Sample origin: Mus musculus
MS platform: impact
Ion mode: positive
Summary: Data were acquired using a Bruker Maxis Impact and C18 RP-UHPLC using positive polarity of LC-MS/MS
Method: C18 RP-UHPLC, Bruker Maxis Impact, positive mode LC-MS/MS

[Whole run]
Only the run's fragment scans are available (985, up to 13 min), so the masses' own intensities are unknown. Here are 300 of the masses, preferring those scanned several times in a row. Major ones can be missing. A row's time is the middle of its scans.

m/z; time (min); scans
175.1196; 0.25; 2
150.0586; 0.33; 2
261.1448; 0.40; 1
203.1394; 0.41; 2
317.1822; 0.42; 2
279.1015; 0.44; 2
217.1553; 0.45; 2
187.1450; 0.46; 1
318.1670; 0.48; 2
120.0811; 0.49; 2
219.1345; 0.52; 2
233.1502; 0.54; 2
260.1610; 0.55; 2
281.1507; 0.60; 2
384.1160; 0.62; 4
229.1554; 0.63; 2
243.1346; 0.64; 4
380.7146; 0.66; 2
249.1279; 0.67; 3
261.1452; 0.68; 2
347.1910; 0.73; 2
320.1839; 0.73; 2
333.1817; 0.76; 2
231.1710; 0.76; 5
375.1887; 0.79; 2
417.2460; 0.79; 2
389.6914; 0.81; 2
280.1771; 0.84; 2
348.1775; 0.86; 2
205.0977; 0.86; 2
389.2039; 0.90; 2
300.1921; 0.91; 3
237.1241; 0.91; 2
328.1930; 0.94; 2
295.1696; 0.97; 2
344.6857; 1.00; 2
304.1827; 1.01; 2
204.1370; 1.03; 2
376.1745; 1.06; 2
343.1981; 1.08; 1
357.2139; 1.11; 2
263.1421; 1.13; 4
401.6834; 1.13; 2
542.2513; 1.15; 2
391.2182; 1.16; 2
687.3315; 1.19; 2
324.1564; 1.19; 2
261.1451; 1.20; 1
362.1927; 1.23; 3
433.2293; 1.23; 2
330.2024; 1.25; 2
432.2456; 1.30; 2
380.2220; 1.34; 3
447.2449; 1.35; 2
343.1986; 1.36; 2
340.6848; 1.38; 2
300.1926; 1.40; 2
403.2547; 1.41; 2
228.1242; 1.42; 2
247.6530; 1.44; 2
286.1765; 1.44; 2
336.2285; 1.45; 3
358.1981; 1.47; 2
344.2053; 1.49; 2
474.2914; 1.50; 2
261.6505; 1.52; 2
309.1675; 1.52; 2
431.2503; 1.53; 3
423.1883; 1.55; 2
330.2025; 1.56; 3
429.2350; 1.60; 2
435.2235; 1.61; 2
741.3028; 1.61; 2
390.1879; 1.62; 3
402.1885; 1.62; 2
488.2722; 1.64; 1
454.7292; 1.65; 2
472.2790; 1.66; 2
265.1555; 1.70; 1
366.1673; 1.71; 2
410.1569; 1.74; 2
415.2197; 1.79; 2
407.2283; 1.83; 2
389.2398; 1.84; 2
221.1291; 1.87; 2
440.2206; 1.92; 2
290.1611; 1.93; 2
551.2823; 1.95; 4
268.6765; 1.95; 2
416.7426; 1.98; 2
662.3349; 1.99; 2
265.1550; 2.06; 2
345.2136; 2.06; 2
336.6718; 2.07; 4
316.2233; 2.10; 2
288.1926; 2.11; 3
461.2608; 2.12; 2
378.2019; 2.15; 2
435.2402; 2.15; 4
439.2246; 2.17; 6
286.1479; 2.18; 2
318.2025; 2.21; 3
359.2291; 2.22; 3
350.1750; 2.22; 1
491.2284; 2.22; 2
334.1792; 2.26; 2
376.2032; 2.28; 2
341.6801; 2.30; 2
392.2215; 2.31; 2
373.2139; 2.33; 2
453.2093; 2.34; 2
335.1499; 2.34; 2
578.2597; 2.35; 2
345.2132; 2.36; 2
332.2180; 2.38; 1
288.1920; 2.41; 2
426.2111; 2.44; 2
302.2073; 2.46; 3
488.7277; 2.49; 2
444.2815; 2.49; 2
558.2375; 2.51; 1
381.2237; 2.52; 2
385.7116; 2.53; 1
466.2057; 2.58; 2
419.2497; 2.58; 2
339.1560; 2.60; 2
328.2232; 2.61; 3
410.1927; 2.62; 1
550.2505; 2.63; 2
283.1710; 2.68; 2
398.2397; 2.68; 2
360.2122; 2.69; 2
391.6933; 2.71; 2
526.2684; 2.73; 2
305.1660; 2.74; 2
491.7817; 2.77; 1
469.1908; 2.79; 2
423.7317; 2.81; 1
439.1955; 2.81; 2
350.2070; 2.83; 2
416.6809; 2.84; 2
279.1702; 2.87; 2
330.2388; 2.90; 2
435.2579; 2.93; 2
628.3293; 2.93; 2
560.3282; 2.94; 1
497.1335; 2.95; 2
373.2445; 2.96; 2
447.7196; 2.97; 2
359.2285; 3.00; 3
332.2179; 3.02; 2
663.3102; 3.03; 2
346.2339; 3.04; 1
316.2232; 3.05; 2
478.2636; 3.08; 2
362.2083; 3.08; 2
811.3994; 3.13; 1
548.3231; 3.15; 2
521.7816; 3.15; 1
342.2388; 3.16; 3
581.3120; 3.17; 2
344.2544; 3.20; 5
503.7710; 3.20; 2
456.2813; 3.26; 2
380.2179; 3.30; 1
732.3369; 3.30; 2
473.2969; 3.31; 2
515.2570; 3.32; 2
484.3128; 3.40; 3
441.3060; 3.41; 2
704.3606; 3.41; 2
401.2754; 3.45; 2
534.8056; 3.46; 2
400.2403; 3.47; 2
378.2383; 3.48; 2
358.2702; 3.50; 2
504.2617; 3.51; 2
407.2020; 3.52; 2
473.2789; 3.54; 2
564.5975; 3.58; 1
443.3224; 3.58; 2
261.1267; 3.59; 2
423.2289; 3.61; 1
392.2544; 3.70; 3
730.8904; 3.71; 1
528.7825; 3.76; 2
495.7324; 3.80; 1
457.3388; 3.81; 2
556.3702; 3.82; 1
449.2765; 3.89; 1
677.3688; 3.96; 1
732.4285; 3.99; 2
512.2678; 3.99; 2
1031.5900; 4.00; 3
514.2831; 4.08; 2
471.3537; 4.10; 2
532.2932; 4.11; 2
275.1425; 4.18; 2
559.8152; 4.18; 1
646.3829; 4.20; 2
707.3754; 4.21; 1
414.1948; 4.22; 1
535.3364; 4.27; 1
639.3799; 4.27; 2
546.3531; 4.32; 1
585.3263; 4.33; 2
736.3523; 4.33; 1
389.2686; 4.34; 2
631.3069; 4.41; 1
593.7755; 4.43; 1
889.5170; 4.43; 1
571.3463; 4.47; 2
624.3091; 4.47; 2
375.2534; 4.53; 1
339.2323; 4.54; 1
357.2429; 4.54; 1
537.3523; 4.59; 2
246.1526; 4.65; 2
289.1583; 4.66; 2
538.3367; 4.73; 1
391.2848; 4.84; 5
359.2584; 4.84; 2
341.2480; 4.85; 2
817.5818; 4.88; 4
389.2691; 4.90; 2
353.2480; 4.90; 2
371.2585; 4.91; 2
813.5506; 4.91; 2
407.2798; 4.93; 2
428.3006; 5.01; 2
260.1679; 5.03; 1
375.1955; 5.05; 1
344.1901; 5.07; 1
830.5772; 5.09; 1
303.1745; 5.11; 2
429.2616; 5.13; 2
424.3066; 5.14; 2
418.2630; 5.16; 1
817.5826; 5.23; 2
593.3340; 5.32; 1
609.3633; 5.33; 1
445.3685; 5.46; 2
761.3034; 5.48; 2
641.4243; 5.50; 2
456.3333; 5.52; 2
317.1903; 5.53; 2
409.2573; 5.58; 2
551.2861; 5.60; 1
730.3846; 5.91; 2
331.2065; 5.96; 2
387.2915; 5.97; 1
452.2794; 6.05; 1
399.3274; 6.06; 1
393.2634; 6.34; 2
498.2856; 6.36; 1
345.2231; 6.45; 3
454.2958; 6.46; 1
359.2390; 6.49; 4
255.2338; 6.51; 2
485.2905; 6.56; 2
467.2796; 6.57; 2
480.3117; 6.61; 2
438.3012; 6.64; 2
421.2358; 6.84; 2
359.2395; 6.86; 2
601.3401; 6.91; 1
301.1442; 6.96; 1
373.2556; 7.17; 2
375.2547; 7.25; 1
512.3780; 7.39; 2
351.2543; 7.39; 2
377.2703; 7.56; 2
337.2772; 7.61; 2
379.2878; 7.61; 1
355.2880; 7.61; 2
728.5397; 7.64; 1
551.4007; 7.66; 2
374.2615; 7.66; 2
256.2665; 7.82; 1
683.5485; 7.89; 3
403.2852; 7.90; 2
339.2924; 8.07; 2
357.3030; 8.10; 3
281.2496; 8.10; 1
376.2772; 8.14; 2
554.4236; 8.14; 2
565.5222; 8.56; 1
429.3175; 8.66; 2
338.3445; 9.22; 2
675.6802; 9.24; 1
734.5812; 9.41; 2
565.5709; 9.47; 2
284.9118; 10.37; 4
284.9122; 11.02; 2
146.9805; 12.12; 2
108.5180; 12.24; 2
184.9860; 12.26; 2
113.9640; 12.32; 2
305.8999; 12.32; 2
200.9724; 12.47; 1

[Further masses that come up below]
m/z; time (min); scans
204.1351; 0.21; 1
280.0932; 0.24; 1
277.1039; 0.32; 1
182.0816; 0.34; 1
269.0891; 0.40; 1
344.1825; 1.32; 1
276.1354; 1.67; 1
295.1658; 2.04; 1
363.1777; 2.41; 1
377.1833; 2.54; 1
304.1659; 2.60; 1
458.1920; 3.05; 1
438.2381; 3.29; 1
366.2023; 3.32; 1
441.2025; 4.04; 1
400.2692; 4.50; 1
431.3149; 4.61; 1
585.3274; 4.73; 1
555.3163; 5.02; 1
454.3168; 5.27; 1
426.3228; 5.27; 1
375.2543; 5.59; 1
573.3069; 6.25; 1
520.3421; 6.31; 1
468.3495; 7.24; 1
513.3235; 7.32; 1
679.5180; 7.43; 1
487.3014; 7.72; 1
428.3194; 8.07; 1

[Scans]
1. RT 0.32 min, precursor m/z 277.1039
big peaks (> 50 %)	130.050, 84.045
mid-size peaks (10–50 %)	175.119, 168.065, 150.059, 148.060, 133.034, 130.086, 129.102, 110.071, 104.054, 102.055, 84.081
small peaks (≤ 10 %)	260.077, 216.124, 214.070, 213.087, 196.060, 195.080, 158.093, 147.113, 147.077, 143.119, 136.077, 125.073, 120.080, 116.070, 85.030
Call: Likely .gamma.-Glutamyl-L-glutamic Acid, NC(CCC(=O)NC(CCC(=O)O)C(=O)O)C(=O)O or a close isomer (C10H16N2O7, [M+H]+). Class: Carboxylic acids and derivatives.
Chance of each structure for C10H16N2O7 [M+H]+:
  .gamma.-Glutamyl-L-glutamic Acid, NC(CCC(=O)NC(CCC(=O)O)C(=O)O)C(=O)O: 43%
  Glu-glu, NC(CCC(=O)O)C(=O)NC(CCC(=O)O)C(=O)O: 7%
  2-[(4-amino-1-carboxy-4-oxobutyl)amino]pentanedioic acid, NC(=O)CCC(NC(CCC(=O)O)C(=O)O)C(=O)O: 3%
  something else: 47%
Peaks:
  260.077 C10H14NO7+
  214.070 C9H12NO5+
  213.087 C9H13N2O4+
  196.060 C9H10NO4+
  168.065 C8H10NO3+
  148.060 C5H10NO4+
  147.113 C6H15N2O2+
  147.077 C5H11N2O3+
  143.119 C7H15N2O+
  130.086 C6H12NO2+
  130.050 C5H8NO3+
  125.073 C6H9N2O+
  116.070 C5H10NO2+
  102.055 C4H8NO2+
  85.030 C4H5O2+
  84.081 C5H10N+
  84.045 C4H6NO+

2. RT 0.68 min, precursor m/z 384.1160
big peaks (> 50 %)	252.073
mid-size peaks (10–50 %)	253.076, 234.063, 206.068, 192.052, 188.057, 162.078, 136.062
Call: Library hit: S-N6-succinyladenosine; C14H17N5O8; [M+H]+; O=C(O)CC(Nc1ncnc2c1ncn2C1OC(CO)C(O)C1O)C(=O)O. Class: Nucleosides, nucleotides, and analogues > Purine nucleosides.
Peaks:
  252.073 C9H10N5O4+ (*n1cnc2c(NC(CC(=O)O)C(=O)O)ncnc21)

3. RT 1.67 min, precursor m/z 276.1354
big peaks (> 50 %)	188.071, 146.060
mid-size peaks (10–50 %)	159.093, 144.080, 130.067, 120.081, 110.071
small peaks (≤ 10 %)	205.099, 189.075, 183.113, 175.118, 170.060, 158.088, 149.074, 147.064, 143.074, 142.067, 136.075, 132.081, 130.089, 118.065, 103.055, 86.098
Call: [M+H]+ of C14H17N3O3; a weak lead is Alanyl-tryptophan, CC(N)C(=O)NC(Cc1c[nH]c2ccccc12)C(=O)O or something close to it. Class: Carboxylic acids and derivatives. A better scan would help confirm this.
Peaks:
  205.099 C11H13N2O2+
  188.071 C11H10NO2+
  183.113 C9H15N2O2+
  170.060 C11H8NO+
  159.093 C10H11N2+
  146.060 C9H8NO+
  144.080 C10H10N+
  132.081 C9H10N+
  130.067 C9H8N+
  118.065 C8H8N+
  110.071 C5H8N3+
  86.098 C5H12N+

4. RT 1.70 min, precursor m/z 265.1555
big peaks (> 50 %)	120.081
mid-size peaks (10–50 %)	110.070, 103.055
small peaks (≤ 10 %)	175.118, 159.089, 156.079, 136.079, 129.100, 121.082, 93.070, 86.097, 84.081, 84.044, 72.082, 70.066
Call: [M+H]+ of C14H20N2O3; a weak lead is Phenylalanylvaline, CC(C)C(NC(=O)C(N)Cc1ccccc1)C(=O)O or something close to it. A better scan would help confirm this.
Chance of each structure for C14H20N2O3 [M+H]+:
  Phenylalanylvaline, CC(C)C(NC(=O)C(N)Cc1ccccc1)C(=O)O: 18%
  something else: 82%
Peaks:
  103.055 C8H7+
  93.070 C7H9+
  86.097 C5H12N+
  70.066 C4H8N+

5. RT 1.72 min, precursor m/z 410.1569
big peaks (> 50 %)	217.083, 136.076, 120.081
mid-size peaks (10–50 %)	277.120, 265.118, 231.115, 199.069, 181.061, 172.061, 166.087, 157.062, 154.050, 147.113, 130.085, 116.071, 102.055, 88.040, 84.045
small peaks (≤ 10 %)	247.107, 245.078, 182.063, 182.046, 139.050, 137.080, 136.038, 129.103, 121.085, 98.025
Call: [M+H]+ of C18H23N3O8; a weak lead is Asp-Glu-Phe, NC(CC(=O)O)C(=O)NC(CCC(=O)O)C(=O)NC(Cc1ccccc1)C(=O)O or something close to it.
Peaks:
  277.120 C14H17N2O4+
  265.118 C13H17N2O4+
  247.107 C13H15N2O3+
  245.078 C9H13N2O6+
  231.115 C13H15N2O2+
  217.083 C8H13N2O5+
  182.046 C8H8NO4+
  181.061 C8H9N2O3+
  172.061 C7H10NO4+
  166.087 C9H12NO2+
  157.062 C6H9N2O3+
  154.050 C7H8NO3+
  147.113 C6H15N2O2+
  139.050 C6H7N2O2+
  136.038 C7H6NO2+
  130.085 C6H12NO2+
  116.071 C5H10NO2+
  102.055 C4H8NO2+
  98.025 C4H4NO2+
  88.040 C3H6NO2+
  84.045 C4H6NO+

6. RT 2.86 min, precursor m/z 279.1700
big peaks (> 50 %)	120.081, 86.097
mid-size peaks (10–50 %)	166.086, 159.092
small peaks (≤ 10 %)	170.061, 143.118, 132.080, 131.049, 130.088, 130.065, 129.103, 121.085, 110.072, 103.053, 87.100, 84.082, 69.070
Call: C15H22N2O3, [M+H]+: H-Leu-Phe-OH or an isomer (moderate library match). CC(C)CC(N)C(=O)NC(Cc1ccccc1)C(=O)O. Class: Carboxylic acids and derivatives.
Peaks:
  166.086 C9H12NO2+
  159.092 C10H11N2+
  132.080 C9H10N+
  130.088 C6H12NO2+
  86.097 C5H12N+
  84.082 C5H10N+
  69.070 C5H9+

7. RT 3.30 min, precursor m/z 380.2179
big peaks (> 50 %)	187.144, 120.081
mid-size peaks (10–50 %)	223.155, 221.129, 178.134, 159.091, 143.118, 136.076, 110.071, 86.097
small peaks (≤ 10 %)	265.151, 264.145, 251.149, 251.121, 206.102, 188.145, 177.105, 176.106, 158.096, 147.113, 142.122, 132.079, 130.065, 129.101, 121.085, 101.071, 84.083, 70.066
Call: [M+H]+ of C19H29N3O5; a weak lead is Thr-Leu-Phe, CC(C)CC(NC(=O)C(N)C(C)O)C(=O)NC(Cc1ccccc1)C(=O)O or something close to it. Class: Polypeptides.
Chance of each structure for C19H29N3O5 [M+H]+:
  Thr-Leu-Phe, CC(C)CC(NC(=O)C(N)C(C)O)C(=O)NC(Cc1ccccc1)C(=O)O: 9%
  Thr-Phe-Leu, CC(C)CC(NC(=O)C(Cc1ccccc1)NC(=O)C(N)C(C)O)C(=O)O: 6%
  Thr-Phe-Ile, CCC(C)C(NC(=O)C(Cc1ccccc1)NC(=O)C(N)C(C)O)C(=O)O: 4%
  Thr-Ile-Phe, CCC(C)C(NC(=O)C(N)C(C)O)C(=O)NC(Cc1ccccc1)C(=O)O: 4%
  something else: 77%
Peaks:
  223.155 C10H23O5+
  221.129 C12H17N2O2+
  206.102 C8H16NO5+
  187.144 C9H19N2O2+
  178.134 C10H16N3+
  176.106 C11H14NO+
  159.091 C10H11N2+
  158.096 C11H12N+
  147.113 C6H15N2O2+
  143.118 C7H15N2O+
  142.122 C8H16NO+
  130.065 C9H8N+
  110.071 C5H8N3+
  101.071 C4H9N2O+
  86.097 C5H12N+
  70.066 C4H8N+

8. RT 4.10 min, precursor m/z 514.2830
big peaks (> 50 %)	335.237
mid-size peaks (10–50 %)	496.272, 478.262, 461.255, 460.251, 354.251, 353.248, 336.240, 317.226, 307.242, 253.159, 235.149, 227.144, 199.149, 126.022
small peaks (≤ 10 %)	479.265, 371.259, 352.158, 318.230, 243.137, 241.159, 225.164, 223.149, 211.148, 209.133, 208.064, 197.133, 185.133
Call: Likely 7-oxo-taurodeoxycholate, CC(CCC(=O)NCCS(=O)(=O)O)C1CCC2C3C(=O)CC4CC(O)CCC4(C)C3CC(O)C12C (C26H43NO7S, [M+H]+). Class: Steroids and steroid derivatives.
Chance of each structure for C26H43NO7S [M+H]+:
  7-oxo-taurodeoxycholate, CC(CCC(=O)NCCS(=O)(=O)O)C1CCC2C3C(=O)CC4CC(O)CCC4(C)C3CC(O)C12C: 70%
  something else: 30%
Peaks:
  496.272 C26H42NO6S+
  478.262 C26H40NO5S+
  460.251 C26H38NO4S+
  352.158 C18H26NO4S+
  317.226 C24H29+
  253.159 C18H21O+
  243.137 C16H19O2+
  241.159 C17H21O+
  235.149 C18H19+
  227.144 C16H19O+
  225.164 C17H21+
  223.149 C17H19+
  211.148 C16H19+
  209.133 C16H17+
  208.064 C7H14NO4S+ (*C(C)CCC(=O)NCCS(=O)(=O)O)
  199.149 C15H19+
  197.133 C15H17+
  185.133 C14H17+
  126.022 C2H8NO3S+

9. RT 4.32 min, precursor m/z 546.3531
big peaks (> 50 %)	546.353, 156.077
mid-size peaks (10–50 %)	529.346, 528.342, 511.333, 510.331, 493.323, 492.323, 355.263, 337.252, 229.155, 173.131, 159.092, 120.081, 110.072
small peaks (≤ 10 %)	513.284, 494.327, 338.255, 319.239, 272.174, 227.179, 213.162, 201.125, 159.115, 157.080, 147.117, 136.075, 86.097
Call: C30H47N3O6, [M+H]+: His-CA or an isomer (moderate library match). CC(CCC(=O)NC(Cc1c[nH]cn1)C(=O)O)C1CCC2C3C(O)CC4CC(O)CCC4(C)C3CC(O)C12C.
Peaks:
  546.353 C30H48N3O6+ (precursor)
  528.342 C30H46N3O5+
  510.331 C30H44N3O4+
  493.323 C27H45N2O6+
  492.323 C30H42N3O3+
  227.179 C17H23+
  159.115 C7H15N2O2+
  156.077 C6H10N3O2+
  110.072 C5H8N3+

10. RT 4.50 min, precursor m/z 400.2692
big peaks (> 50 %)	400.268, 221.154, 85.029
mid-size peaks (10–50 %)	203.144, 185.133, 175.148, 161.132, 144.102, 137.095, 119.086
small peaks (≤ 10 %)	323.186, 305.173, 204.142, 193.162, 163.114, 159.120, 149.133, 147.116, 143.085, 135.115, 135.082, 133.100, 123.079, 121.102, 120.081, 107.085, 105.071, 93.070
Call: Level 3: CAR 14:2;O2 | C21H37NO6 | [M+H]+. The places of the oxygens and of any double bond are not determined.
Peaks:
  400.268 C21H38NO6+ (precursor)
  323.186 C18H27O5+
  305.173 C18H25O4+
  221.154 C14H21O2+
  203.144 C14H19O+
  185.133 C14H17+
  175.148 C13H19+
  161.132 C12H17+
  149.133 C11H17+
  147.116 C11H15+
  144.102 C7H14NO2+
  143.085 C11H11+
  137.095 C9H13O+
  135.082 C9H11O+
  133.100 C10H13+
  123.079 C8H11O+
  121.102 C9H13+
  119.086 C9H11+
  107.085 C8H11+
  105.071 C8H9+
  93.070 C7H9+
  85.029 C4H5O2+

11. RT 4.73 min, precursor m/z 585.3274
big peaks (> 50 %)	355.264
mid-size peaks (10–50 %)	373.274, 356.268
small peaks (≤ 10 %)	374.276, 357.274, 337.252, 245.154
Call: Level 2: Cholic acid glucuronide | C30H48O11 | [M+H]+ | CC(CCC(=O)O)C1CCC2C3C(O)CC4CC(OC5OC(C(=O)O)C(O)C(O)C5O)CCC4(C)C3CC(O)C12C Stereochemistry is not determined. Compound class: Lipids and lipid-like molecules / Steroids and steroid derivatives.
Peaks:
  373.274 C24H37O3+
  355.264 C24H35O2+
  245.154 C16H21O2+

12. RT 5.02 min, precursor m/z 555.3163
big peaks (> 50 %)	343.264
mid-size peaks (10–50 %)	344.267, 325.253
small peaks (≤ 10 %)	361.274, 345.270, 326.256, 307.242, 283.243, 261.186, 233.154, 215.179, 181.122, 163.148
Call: CC(CC(=O)O)C1CCC2C3C(O)CC4CC(OC5OC(C(=O)O)C(O)C(O)C5O)CCC4(C)C3CCC12C or a close isomer (C29H46O10, [M+H]+). Class: Steroids and steroid derivatives.
Chance of each structure for C29H46O10 [M+H]+:
  CC(CC(=O)O)C1CCC2C3C(O)CC4CC(OC5OC(C(=O)O)C(O)C(O)C5O)CCC4(C)C3CCC12C: 44%
  CC(CC(=O)OC1OC(C(=O)O)C(O)C(O)C1O)C1CCC2C3C(O)CC4CC(O)CCC4(C)C3CCC12C: 6%
  CC(CC(=O)O)C1CCC2C3CCC4CC(OC5OC(C(=O)O)C(O)C(O)C5O)CCC4(C)C3CC(O)C12C (in silico): 5%
  something else: 45%
Peaks:
  343.264 C23H35O2+
  325.253 C23H33O+
  283.243 C21H31+
  215.179 C16H23+

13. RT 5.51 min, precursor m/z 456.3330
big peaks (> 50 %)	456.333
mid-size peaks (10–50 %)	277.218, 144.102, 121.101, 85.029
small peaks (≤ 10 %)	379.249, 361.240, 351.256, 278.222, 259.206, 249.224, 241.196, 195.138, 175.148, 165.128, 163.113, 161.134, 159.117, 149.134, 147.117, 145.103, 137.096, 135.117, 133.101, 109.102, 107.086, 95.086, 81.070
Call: acylcarnitine; CAR 18:2;O2; C25H45NO6; [M+H]+.
Peaks:
  456.333 C25H46NO6+ (precursor)
  379.249 C22H35O5+
  361.240 C22H33O4+
  351.256 C21H35O4+
  277.218 C18H29O2+
  249.224 C17H29O+
  241.196 C18H25+
  195.138 C12H19O2+
  175.148 C13H19+
  165.128 C11H17O+
  163.113 C11H15O+
  161.134 C12H17+
  159.117 C12H15+
  149.134 C11H17+
  147.117 C11H15+
  145.103 C11H13+
  144.102 C7H14NO2+
  137.096 C9H13O+
  135.117 C10H15+
  133.101 C10H13+
  121.101 C9H13+
  109.102 C8H13+
  107.086 C8H11+
  95.086 C7H11+
  85.029 C4H5O2+
  81.070 C6H9+

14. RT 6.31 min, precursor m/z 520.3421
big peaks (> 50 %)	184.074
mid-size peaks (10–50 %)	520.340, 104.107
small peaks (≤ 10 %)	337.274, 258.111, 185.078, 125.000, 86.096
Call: Level 3: LPC 18:2 | C26H50NO7P | [M+H]+. Double-bond position and branching are not determined.
Peaks:
  520.340 C26H51NO7P+ (precursor)
  337.274 C21H37O3+
  125.000 C2H6O4P+
  104.107 C5H14NO+

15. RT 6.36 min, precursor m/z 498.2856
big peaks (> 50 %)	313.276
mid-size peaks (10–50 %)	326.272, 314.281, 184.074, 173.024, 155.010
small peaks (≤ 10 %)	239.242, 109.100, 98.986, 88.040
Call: Tentatively the lipid LPS 16:0 (C22H44NO9P, [M+H]+).
Peaks:
  326.272 C19H36NO3+
  313.276 C19H37O3+
  155.010 C3H8O5P+
  98.986 H4O4P+
  88.040 C3H6NO2+

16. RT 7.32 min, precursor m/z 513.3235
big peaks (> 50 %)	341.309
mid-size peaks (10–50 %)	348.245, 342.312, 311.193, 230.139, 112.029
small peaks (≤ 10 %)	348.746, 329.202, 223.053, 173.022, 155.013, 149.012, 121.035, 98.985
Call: Tentatively the lipid LPG 18:0 (C24H49O9P, [M+H]+).
Peaks:
  341.309 C21H41O3+
  98.985 H4O4P+

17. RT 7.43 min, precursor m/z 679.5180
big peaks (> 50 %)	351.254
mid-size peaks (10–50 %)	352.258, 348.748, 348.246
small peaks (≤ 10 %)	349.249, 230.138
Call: Likely the lipid MG 16:1 (C19H36O4, [2M+Na]+). Another ion of the same compound would help confirm this.

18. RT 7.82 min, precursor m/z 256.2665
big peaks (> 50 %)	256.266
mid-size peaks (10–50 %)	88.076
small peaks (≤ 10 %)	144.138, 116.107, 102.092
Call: [M+H]+ of C16H33NO; a weak lead is Palmitamide, CCCCCCCCCCCCCCCC(N)=O or something close to it. Class: Fatty Acyls. A better scan would help confirm this.
Chance of each structure for C16H33NO [M+H]+:
  Palmitamide, CCCCCCCCCCCCCCCC(N)=O: 24%
  N-ethyltetradecanamide, CCCCCCCCCCCCCC(=O)NCC: 4%
  something else: 72%
Peaks:
  256.266 C16H34NO+ (precursor)
  144.138 C8H18NO+
  116.107 C6H14NO+
  102.092 C5H12NO+
  88.076 C4H10NO+

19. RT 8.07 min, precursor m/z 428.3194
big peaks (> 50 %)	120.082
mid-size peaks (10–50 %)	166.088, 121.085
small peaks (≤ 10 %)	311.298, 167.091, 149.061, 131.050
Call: Tentatively the lipid FA 18:2 amide of phenylalanine (C27H41NO3, [M+H]+). A better scan would help confirm this.
Peaks:
  166.088 C9H12NO2+
  149.061 C9H9O2+
  131.050 C9H7O+

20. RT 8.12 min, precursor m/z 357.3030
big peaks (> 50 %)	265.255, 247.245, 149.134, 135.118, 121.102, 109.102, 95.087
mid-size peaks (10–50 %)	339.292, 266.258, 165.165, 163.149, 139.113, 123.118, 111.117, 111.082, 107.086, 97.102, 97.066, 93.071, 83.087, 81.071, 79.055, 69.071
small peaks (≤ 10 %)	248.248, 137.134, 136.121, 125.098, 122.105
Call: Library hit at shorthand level: MG 18:1 | C21H40O4 | [M+H]+. The chain is known only by its carbons and double bonds. Compound class: monoacylglycerol.
Peaks:
  339.292 C21H39O3+
  265.255 C18H33O+
  247.245 C18H31+
  165.165 C12H21+
  163.149 C12H19+
  149.134 C11H17+
  139.113 C9H15O+
  137.134 C10H17+
  135.118 C10H15+
  125.098 C8H13O+
  123.118 C9H15+
  121.102 C9H13+
  111.117 C8H15+
  111.082 C7H11O+
  109.102 C8H13+
  107.086 C8H11+
  97.102 C7H13+
  97.066 C6H9O+
  95.087 C7H11+
  93.071 C7H9+
  83.087 C6H11+
  81.071 C6H9+

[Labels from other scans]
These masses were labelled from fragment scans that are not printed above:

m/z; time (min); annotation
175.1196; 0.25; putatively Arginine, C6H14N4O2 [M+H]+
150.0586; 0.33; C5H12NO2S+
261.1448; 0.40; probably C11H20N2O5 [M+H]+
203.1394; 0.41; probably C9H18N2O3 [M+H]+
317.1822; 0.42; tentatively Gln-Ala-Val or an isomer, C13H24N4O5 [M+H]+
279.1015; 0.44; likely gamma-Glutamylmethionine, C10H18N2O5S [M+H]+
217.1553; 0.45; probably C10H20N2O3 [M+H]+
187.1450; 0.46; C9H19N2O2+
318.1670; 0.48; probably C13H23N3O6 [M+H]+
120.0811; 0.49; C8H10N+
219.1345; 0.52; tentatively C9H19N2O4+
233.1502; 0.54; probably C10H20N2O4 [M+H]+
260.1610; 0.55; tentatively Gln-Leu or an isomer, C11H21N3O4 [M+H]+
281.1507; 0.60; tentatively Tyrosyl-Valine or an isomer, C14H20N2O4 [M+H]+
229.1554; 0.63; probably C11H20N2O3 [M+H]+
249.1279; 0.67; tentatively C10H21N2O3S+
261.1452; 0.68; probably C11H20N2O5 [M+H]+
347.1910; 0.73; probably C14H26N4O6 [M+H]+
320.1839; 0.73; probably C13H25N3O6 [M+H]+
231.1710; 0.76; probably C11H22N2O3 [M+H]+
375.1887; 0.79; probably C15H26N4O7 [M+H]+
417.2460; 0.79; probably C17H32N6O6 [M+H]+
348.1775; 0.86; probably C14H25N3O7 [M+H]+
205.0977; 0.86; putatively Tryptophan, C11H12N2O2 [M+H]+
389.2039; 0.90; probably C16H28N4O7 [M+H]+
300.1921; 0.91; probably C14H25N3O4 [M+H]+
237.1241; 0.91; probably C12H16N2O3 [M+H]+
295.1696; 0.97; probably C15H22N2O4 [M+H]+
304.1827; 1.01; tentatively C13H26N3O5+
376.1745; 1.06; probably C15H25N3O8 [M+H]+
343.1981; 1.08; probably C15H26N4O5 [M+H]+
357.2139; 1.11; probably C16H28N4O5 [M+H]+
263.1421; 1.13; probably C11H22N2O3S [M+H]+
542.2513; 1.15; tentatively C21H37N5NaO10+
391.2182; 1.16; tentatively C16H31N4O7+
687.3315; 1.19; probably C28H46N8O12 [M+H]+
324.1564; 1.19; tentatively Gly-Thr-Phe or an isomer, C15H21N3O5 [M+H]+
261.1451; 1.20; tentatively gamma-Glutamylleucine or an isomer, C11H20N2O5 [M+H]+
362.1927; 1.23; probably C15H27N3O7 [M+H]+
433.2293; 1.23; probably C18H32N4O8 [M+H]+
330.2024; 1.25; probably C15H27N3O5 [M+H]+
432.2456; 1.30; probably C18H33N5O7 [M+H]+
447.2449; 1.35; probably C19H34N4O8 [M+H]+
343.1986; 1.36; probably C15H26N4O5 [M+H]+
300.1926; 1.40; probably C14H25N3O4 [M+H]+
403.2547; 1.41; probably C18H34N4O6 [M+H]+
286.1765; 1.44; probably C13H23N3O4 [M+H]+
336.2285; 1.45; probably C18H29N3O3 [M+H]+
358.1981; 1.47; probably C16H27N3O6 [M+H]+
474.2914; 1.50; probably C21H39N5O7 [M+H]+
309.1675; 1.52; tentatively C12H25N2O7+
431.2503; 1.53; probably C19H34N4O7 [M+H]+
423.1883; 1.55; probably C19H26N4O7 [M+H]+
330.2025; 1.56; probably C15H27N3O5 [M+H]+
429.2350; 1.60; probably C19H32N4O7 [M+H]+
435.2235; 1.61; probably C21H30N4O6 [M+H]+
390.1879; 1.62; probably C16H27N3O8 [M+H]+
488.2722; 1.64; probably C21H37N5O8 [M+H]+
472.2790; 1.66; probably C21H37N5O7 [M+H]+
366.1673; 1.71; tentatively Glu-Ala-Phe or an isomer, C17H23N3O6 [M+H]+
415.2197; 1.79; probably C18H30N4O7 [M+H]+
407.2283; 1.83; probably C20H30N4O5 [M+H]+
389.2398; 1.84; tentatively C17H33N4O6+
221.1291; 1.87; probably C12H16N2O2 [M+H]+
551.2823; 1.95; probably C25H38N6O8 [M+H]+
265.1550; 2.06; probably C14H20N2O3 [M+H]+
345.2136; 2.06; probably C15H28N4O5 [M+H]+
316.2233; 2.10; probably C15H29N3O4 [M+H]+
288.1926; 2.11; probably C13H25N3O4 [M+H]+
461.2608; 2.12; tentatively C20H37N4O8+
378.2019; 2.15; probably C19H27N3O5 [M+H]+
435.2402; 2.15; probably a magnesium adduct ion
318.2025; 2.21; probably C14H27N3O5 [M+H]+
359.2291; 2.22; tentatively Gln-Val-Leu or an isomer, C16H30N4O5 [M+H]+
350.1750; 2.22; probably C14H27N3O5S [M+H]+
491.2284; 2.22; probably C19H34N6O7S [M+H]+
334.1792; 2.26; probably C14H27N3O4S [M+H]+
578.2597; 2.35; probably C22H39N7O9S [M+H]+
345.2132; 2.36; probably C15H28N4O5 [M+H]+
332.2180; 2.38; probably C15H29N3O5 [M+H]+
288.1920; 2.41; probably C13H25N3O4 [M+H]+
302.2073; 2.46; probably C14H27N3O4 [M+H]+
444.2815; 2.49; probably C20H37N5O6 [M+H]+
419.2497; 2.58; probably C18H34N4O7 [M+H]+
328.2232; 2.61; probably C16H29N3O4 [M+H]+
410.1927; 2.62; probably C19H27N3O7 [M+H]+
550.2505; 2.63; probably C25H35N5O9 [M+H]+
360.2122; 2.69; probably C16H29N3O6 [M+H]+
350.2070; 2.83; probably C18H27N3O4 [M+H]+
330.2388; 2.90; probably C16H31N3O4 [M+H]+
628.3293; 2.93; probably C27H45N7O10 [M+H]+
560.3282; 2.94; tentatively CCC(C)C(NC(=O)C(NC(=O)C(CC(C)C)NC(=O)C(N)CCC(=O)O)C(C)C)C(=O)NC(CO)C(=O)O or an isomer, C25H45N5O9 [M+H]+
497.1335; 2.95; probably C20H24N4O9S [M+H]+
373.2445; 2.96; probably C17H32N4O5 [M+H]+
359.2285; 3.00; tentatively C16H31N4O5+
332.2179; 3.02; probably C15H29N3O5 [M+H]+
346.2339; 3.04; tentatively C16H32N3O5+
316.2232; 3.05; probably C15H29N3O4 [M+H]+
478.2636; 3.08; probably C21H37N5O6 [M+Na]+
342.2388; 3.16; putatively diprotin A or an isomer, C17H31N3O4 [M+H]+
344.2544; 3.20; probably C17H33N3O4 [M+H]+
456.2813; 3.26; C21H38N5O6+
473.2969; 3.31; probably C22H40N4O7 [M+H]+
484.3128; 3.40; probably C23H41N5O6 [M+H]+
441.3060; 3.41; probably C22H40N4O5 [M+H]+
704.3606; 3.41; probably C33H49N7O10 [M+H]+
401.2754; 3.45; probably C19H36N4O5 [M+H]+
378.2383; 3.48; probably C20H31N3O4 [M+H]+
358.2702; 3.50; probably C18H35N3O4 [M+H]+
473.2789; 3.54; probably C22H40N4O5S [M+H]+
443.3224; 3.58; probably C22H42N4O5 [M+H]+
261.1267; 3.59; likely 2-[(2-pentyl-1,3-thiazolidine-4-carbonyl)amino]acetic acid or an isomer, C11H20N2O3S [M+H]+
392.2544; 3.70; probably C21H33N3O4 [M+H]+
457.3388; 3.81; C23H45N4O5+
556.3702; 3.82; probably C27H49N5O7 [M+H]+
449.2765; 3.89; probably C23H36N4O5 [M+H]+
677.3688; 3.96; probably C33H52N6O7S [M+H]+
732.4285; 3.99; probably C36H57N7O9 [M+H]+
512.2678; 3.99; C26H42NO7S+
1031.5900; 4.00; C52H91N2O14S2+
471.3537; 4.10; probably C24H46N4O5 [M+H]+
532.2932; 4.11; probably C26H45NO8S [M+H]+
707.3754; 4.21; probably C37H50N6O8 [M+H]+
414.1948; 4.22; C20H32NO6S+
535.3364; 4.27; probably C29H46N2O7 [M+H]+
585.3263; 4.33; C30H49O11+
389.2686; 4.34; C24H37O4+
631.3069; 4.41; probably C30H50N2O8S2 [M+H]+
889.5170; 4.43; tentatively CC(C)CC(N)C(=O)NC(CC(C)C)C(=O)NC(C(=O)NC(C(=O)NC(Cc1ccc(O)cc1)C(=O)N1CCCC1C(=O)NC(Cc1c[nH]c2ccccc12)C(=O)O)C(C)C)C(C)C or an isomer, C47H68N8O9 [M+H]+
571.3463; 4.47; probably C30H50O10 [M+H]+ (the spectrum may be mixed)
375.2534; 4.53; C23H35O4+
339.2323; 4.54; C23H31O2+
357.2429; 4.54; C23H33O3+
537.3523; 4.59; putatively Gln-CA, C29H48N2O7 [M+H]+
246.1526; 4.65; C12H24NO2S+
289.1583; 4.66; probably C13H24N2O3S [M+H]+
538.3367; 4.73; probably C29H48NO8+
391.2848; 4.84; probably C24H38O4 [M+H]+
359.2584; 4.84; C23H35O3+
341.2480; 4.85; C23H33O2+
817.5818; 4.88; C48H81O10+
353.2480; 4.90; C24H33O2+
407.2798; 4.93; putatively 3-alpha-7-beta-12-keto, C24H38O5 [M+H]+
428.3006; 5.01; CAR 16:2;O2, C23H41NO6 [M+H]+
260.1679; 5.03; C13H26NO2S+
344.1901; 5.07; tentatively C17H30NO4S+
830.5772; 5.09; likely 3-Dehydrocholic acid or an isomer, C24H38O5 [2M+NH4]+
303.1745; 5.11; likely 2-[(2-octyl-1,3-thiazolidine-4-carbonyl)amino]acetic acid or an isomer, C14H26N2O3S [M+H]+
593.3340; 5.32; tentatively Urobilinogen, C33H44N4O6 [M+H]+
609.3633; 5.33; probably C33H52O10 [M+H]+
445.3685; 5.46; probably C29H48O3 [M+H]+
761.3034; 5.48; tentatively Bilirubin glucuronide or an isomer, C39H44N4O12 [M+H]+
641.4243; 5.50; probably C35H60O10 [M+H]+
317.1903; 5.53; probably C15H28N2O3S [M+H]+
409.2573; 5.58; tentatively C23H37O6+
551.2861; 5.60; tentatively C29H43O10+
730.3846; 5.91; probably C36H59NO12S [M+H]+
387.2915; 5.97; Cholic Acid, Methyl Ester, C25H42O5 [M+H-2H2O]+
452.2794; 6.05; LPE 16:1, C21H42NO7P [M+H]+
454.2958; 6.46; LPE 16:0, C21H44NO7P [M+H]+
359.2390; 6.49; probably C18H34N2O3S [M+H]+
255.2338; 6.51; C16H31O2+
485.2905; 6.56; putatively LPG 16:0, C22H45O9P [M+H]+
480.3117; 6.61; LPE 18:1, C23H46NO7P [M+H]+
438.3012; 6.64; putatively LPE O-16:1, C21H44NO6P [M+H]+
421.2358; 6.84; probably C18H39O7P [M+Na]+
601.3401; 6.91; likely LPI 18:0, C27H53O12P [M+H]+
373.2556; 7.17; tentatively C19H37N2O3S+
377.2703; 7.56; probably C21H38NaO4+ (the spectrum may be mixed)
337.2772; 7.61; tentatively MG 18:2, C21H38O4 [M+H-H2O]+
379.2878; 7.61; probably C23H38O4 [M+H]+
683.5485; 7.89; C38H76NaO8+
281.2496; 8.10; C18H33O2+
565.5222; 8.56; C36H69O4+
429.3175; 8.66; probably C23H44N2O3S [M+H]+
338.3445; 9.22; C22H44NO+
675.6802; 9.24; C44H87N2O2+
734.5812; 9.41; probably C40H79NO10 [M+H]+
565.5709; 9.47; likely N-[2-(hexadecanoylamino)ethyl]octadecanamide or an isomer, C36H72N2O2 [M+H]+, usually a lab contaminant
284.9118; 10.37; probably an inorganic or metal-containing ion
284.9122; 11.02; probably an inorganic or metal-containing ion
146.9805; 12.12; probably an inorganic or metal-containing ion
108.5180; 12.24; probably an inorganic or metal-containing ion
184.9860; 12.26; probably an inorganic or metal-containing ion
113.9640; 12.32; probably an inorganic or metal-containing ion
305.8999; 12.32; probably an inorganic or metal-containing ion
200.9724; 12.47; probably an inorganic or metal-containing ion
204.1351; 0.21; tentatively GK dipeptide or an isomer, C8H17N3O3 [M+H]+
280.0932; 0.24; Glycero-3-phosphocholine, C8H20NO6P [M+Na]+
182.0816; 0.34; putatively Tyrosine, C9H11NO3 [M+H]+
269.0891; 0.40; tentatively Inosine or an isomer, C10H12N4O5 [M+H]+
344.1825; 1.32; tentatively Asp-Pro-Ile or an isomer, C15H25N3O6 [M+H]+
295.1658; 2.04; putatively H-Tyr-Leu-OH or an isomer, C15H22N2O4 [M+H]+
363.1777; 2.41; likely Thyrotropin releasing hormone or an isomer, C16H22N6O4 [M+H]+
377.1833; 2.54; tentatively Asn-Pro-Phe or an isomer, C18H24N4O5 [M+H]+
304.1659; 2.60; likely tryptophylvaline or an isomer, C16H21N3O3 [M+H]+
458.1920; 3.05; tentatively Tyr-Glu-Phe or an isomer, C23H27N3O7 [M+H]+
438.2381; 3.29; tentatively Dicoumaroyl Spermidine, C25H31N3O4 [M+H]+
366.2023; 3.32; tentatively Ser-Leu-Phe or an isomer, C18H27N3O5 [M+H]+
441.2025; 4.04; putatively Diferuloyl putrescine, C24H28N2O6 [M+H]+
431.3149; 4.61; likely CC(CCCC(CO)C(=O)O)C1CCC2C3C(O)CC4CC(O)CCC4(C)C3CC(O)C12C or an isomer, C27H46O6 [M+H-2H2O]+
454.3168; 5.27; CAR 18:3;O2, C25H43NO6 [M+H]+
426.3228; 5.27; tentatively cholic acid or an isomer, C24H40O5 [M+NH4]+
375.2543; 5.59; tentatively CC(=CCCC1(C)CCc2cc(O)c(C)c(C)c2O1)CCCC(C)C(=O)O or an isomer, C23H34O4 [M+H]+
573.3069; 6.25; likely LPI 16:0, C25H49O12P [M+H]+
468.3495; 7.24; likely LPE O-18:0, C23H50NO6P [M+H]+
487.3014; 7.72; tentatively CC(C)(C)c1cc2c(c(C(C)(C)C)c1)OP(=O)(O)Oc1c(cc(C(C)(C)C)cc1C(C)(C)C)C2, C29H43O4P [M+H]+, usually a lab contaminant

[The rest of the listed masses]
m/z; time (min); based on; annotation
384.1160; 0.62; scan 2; putatively S-N6-succinyladenosine, C14H17N5O8 [M+H]+
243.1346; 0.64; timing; probably [M+H-H2O]+ of the molecule that gives 261.1452 (C11H20N2O5)
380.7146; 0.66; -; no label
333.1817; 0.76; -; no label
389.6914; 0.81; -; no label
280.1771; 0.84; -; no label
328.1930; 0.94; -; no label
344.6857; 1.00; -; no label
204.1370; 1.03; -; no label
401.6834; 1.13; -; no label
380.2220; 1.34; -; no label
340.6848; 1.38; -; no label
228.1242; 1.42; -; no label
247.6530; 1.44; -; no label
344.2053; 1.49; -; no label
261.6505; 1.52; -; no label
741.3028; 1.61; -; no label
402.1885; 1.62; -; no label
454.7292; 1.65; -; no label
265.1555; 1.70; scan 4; tentatively Phenylalanylvaline or an isomer, C14H20N2O3 [M+H]+
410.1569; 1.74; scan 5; tentatively Asp-Glu-Phe or an isomer, C18H23N3O8 [M+H]+
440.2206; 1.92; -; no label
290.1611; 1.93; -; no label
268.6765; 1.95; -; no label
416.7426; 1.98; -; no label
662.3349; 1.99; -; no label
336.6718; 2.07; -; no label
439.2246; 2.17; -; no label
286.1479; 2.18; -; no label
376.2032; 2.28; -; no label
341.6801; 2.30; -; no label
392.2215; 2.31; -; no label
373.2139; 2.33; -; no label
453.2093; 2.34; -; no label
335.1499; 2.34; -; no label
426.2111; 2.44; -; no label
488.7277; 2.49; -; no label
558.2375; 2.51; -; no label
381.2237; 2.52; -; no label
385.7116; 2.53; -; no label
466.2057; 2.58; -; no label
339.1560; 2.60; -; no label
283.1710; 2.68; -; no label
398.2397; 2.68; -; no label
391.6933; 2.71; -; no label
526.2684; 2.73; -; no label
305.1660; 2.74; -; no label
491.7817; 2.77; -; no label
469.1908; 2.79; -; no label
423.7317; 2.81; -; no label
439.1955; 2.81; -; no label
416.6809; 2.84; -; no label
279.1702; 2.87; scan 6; tentatively H-Leu-Phe-OH or an isomer, C15H22N2O3 [M+H]+
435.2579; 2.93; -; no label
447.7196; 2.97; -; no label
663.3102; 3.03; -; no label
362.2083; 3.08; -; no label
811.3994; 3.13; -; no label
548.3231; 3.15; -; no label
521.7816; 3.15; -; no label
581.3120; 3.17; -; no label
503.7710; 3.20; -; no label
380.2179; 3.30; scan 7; tentatively Thr-Leu-Phe or an isomer, C19H29N3O5 [M+H]+
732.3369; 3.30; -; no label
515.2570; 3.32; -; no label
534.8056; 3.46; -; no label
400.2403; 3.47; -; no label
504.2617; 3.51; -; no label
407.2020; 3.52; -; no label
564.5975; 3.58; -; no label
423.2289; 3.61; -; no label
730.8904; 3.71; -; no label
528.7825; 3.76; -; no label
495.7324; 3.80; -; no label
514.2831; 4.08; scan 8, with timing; likely 7-oxo-taurodeoxycholate, C26H43NO7S [M+H]+, though it may just be [M+H-H2O]+ of the molecule that gives 532.2932 (C26H45NO8S)
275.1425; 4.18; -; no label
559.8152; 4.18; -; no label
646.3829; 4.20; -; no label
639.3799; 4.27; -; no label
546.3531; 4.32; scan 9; tentatively His-CA or an isomer, C30H47N3O6 [M+H]+
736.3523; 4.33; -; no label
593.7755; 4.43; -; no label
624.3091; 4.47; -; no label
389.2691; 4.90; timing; probably [M+H-H2O]+ of the molecule that gives 407.2798 (putatively 3-alpha-7-beta-12-keto)
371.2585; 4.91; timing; probably [M+H-2H2O]+ of the molecule that gives 407.2798 (putatively 3-alpha-7-beta-12-keto)
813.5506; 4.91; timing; probably [2M+H]+ of the molecule that gives 407.2798 (putatively 3-alpha-7-beta-12-keto)
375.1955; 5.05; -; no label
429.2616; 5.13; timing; probably [M+Na]+ of the molecule that gives 830.5772 (likely 3-Dehydrocholic acid or an isomer)
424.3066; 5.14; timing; probably [M+NH4]+ of the molecule that gives 830.5772 (likely 3-Dehydrocholic acid or an isomer)
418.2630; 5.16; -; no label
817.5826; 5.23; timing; probably [2M+H]+ of the molecule that gives 426.3228 (tentatively cholic acid or an isomer)
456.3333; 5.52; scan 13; CAR 18:2;O2, C25H45NO6 [M+H]+
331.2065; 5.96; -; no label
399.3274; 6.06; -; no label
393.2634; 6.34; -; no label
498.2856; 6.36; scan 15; tentatively LPS 16:0, C22H44NO9P [M+H]+
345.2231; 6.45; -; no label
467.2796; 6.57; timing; probably [M+H-H2O]+ of the molecule that gives 485.2905 (putatively LPG 16:0)
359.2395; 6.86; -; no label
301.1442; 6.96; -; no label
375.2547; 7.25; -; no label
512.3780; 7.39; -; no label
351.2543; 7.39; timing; probably [M+Na]+ of the molecule that gives 679.5180 (likely MG 16:1)
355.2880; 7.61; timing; probably [M+H]+ of the molecule that gives 337.2772 (tentatively MG 18:2)
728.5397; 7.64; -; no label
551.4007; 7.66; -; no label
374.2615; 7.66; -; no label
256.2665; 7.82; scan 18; tentatively Palmitamide or an isomer, C16H33NO [M+H]+, usually a lab contaminant
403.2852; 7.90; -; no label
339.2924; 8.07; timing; probably [M+H-H2O]+ of the molecule that gives 357.3030 (putatively MG 18:1)
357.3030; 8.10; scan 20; putatively MG 18:1, C21H40O4 [M+H]+
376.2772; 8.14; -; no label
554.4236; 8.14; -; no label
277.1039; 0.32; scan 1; likely .gamma.-Glutamyl-L-glutamic Acid or an isomer, C10H16N2O7 [M+H]+
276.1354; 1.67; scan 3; tentatively Alanyl-tryptophan or an isomer, C14H17N3O3 [M+H]+
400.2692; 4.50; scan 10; CAR 14:2;O2, C21H37NO6 [M+H]+
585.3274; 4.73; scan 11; putatively Cholic acid glucuronide or an isomer, C30H48O11 [M+H]+
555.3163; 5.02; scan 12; CC(CC(=O)O)C1CCC2C3C(O)CC4CC(OC5OC(C(=O)O)C(O)C(O)C5O)CCC4(C)C3CCC12C or an isomer, C29H46O10 [M+H]+
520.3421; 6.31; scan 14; LPC 18:2, C26H50NO7P [M+H]+
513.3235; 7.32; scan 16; tentatively LPG 18:0, C24H49O9P [M+H]+
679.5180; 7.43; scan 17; likely MG 16:1, C19H36O4 [2M+Na]+
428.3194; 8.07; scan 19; tentatively FA 18:2 amide of phenylalanine, C27H41NO3 [M+H]+

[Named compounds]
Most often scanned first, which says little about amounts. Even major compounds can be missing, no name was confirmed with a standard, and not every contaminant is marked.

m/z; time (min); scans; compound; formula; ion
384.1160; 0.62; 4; putatively S-N6-succinyladenosine; C14H17N5O8; [M+H]+
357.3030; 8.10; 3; putatively MG 18:1; C21H40O4; [M+H]+
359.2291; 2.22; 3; tentatively Gln-Val-Leu or an isomer; C16H30N4O5; [M+H]+
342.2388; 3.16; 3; putatively diprotin A or an isomer; C17H31N3O4; [M+H]+
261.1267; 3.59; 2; likely 2-[(2-pentyl-1,3-thiazolidine-4-carbonyl)amino]acetic acid or an isomer; C11H20N2O3S; [M+H]+
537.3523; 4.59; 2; putatively Gln-CA; C29H48N2O7; [M+H]+
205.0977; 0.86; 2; putatively Tryptophan; C11H12N2O2; [M+H]+
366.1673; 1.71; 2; tentatively Glu-Ala-Phe or an isomer; C17H23N3O6; [M+H]+
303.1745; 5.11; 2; likely 2-[(2-octyl-1,3-thiazolidine-4-carbonyl)amino]acetic acid or an isomer; C14H26N2O3S; [M+H]+
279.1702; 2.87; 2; tentatively H-Leu-Phe-OH or an isomer; C15H22N2O3; [M+H]+
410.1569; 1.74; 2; tentatively Asp-Glu-Phe or an isomer; C18H23N3O8; [M+H]+
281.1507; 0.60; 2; tentatively Tyrosyl-Valine or an isomer; C14H20N2O4; [M+H]+
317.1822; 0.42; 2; tentatively Gln-Ala-Val or an isomer; C13H24N4O5; [M+H]+
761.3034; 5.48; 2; tentatively Bilirubin glucuronide or an isomer; C39H44N4O12; [M+H]+
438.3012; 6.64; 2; putatively LPE O-16:1; C21H44NO6P; [M+H]+
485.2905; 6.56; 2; putatively LPG 16:0; C22H45O9P; [M+H]+
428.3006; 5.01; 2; CAR 16:2;O2; C23H41NO6; [M+H]+
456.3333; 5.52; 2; CAR 18:2;O2; C25H45NO6; [M+H]+
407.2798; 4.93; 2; putatively 3-alpha-7-beta-12-keto; C24H38O5; [M+H]+
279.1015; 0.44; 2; likely gamma-Glutamylmethionine; C10H18N2O5S; [M+H]+
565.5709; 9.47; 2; likely N-[2-(hexadecanoylamino)ethyl]octadecanamide or an isomer, usually a lab contaminant; C36H72N2O2; [M+H]+
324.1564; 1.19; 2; tentatively Gly-Thr-Phe or an isomer; C15H21N3O5; [M+H]+
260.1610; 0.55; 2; tentatively Gln-Leu or an isomer; C11H21N3O4; [M+H]+
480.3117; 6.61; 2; LPE 18:1; C23H46NO7P; [M+H]+
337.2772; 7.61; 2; tentatively MG 18:2; C21H38O4; [M+H-H2O]+
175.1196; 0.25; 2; putatively Arginine; C6H14N4O2; [M+H]+
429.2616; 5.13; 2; likely 3-Dehydrocholic acid or an isomer; C24H38O5; probably [M+Na]+
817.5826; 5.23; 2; tentatively cholic acid or an isomer; C24H40O5; probably [2M+H]+
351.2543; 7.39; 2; likely MG 16:1; C19H36O4; probably [M+Na]+
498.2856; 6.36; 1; tentatively LPS 16:0; C22H44NO9P; [M+H]+
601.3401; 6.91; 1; likely LPI 18:0; C27H53O12P; [M+H]+
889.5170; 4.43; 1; tentatively CC(C)CC(N)C(=O)NC(CC(C)C)C(=O)NC(C(=O)NC(C(=O)NC(Cc1ccc(O)cc1)C(=O)N1CCCC1C(=O)NC(Cc1c[nH]c2ccccc12)C(=O)O)C(C)C)C(C)C or an isomer; C47H68N8O9; [M+H]+
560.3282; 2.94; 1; tentatively CCC(C)C(NC(=O)C(NC(=O)C(CC(C)C)NC(=O)C(N)CCC(=O)O)C(C)C)C(=O)NC(CO)C(=O)O or an isomer; C25H45N5O9; [M+H]+
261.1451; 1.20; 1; tentatively gamma-Glutamylleucine or an isomer; C11H20N2O5; [M+H]+
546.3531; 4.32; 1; tentatively His-CA or an isomer; C30H47N3O6; [M+H]+
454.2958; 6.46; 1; LPE 16:0; C21H44NO7P; [M+H]+
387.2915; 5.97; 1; Cholic Acid, Methyl Ester; C25H42O5; [M+H-2H2O]+
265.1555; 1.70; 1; tentatively Phenylalanylvaline or an isomer; C14H20N2O3; [M+H]+
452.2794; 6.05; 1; LPE 16:1; C21H42NO7P; [M+H]+
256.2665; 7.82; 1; tentatively Palmitamide or an isomer, usually a lab contaminant; C16H33NO; [M+H]+
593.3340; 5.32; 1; tentatively Urobilinogen; C33H44N4O6; [M+H]+
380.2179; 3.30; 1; tentatively Thr-Leu-Phe or an isomer; C19H29N3O5; [M+H]+
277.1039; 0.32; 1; likely .gamma.-Glutamyl-L-glutamic Acid or an isomer; C10H16N2O7; [M+H]+
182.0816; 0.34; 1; putatively Tyrosine; C9H11NO3; [M+H]+
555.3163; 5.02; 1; CC(CC(=O)O)C1CCC2C3C(O)CC4CC(OC5OC(C(=O)O)C(O)C(O)C5O)CCC4(C)C3CCC12C or an isomer; C29H46O10; [M+H]+
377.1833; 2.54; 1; tentatively Asn-Pro-Phe or an isomer; C18H24N4O5; [M+H]+
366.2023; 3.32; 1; tentatively Ser-Leu-Phe or an isomer; C18H27N3O5; [M+H]+
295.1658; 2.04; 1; putatively H-Tyr-Leu-OH or an isomer; C15H22N2O4; [M+H]+
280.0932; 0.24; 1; Glycero-3-phosphocholine; C8H20NO6P; [M+Na]+
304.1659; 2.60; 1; likely tryptophylvaline or an isomer; C16H21N3O3; [M+H]+
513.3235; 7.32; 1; tentatively LPG 18:0; C24H49O9P; [M+H]+
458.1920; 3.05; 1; tentatively Tyr-Glu-Phe or an isomer; C23H27N3O7; [M+H]+
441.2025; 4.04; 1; putatively Diferuloyl putrescine; C24H28N2O6; [M+H]+
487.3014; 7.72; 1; tentatively CC(C)(C)c1cc2c(c(C(C)(C)C)c1)OP(=O)(O)Oc1c(cc(C(C)(C)C)cc1C(C)(C)C)C2, usually a lab contaminant; C29H43O4P; [M+H]+
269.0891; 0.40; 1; tentatively Inosine or an isomer; C10H12N4O5; [M+H]+
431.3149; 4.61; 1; likely CC(CCCC(CO)C(=O)O)C1CCC2C3C(O)CC4CC(O)CCC4(C)C3CC(O)C12C or an isomer; C27H46O6; [M+H-2H2O]+
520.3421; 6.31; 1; LPC 18:2; C26H50NO7P; [M+H]+
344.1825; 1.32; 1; tentatively Asp-Pro-Ile or an isomer; C15H25N3O6; [M+H]+
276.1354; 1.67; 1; tentatively Alanyl-tryptophan or an isomer; C14H17N3O3; [M+H]+
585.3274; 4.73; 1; putatively Cholic acid glucuronide or an isomer; C30H48O11; [M+H]+
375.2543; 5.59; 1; tentatively CC(=CCCC1(C)CCc2cc(O)c(C)c(C)c2O1)CCCC(C)C(=O)O or an isomer; C23H34O4; [M+H]+
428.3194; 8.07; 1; tentatively FA 18:2 amide of phenylalanine; C27H41NO3; [M+H]+
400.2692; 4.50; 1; CAR 14:2;O2; C21H37NO6; [M+H]+
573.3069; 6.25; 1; likely LPI 16:0; C25H49O12P; [M+H]+
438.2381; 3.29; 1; tentatively Dicoumaroyl Spermidine; C25H31N3O4; [M+H]+
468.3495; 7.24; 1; likely LPE O-18:0; C23H50NO6P; [M+H]+
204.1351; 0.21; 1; tentatively GK dipeptide or an isomer; C8H17N3O3; [M+H]+
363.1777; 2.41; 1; likely Thyrotropin releasing hormone or an isomer; C16H22N6O4; [M+H]+
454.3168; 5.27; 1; CAR 18:3;O2; C25H43NO6; [M+H]+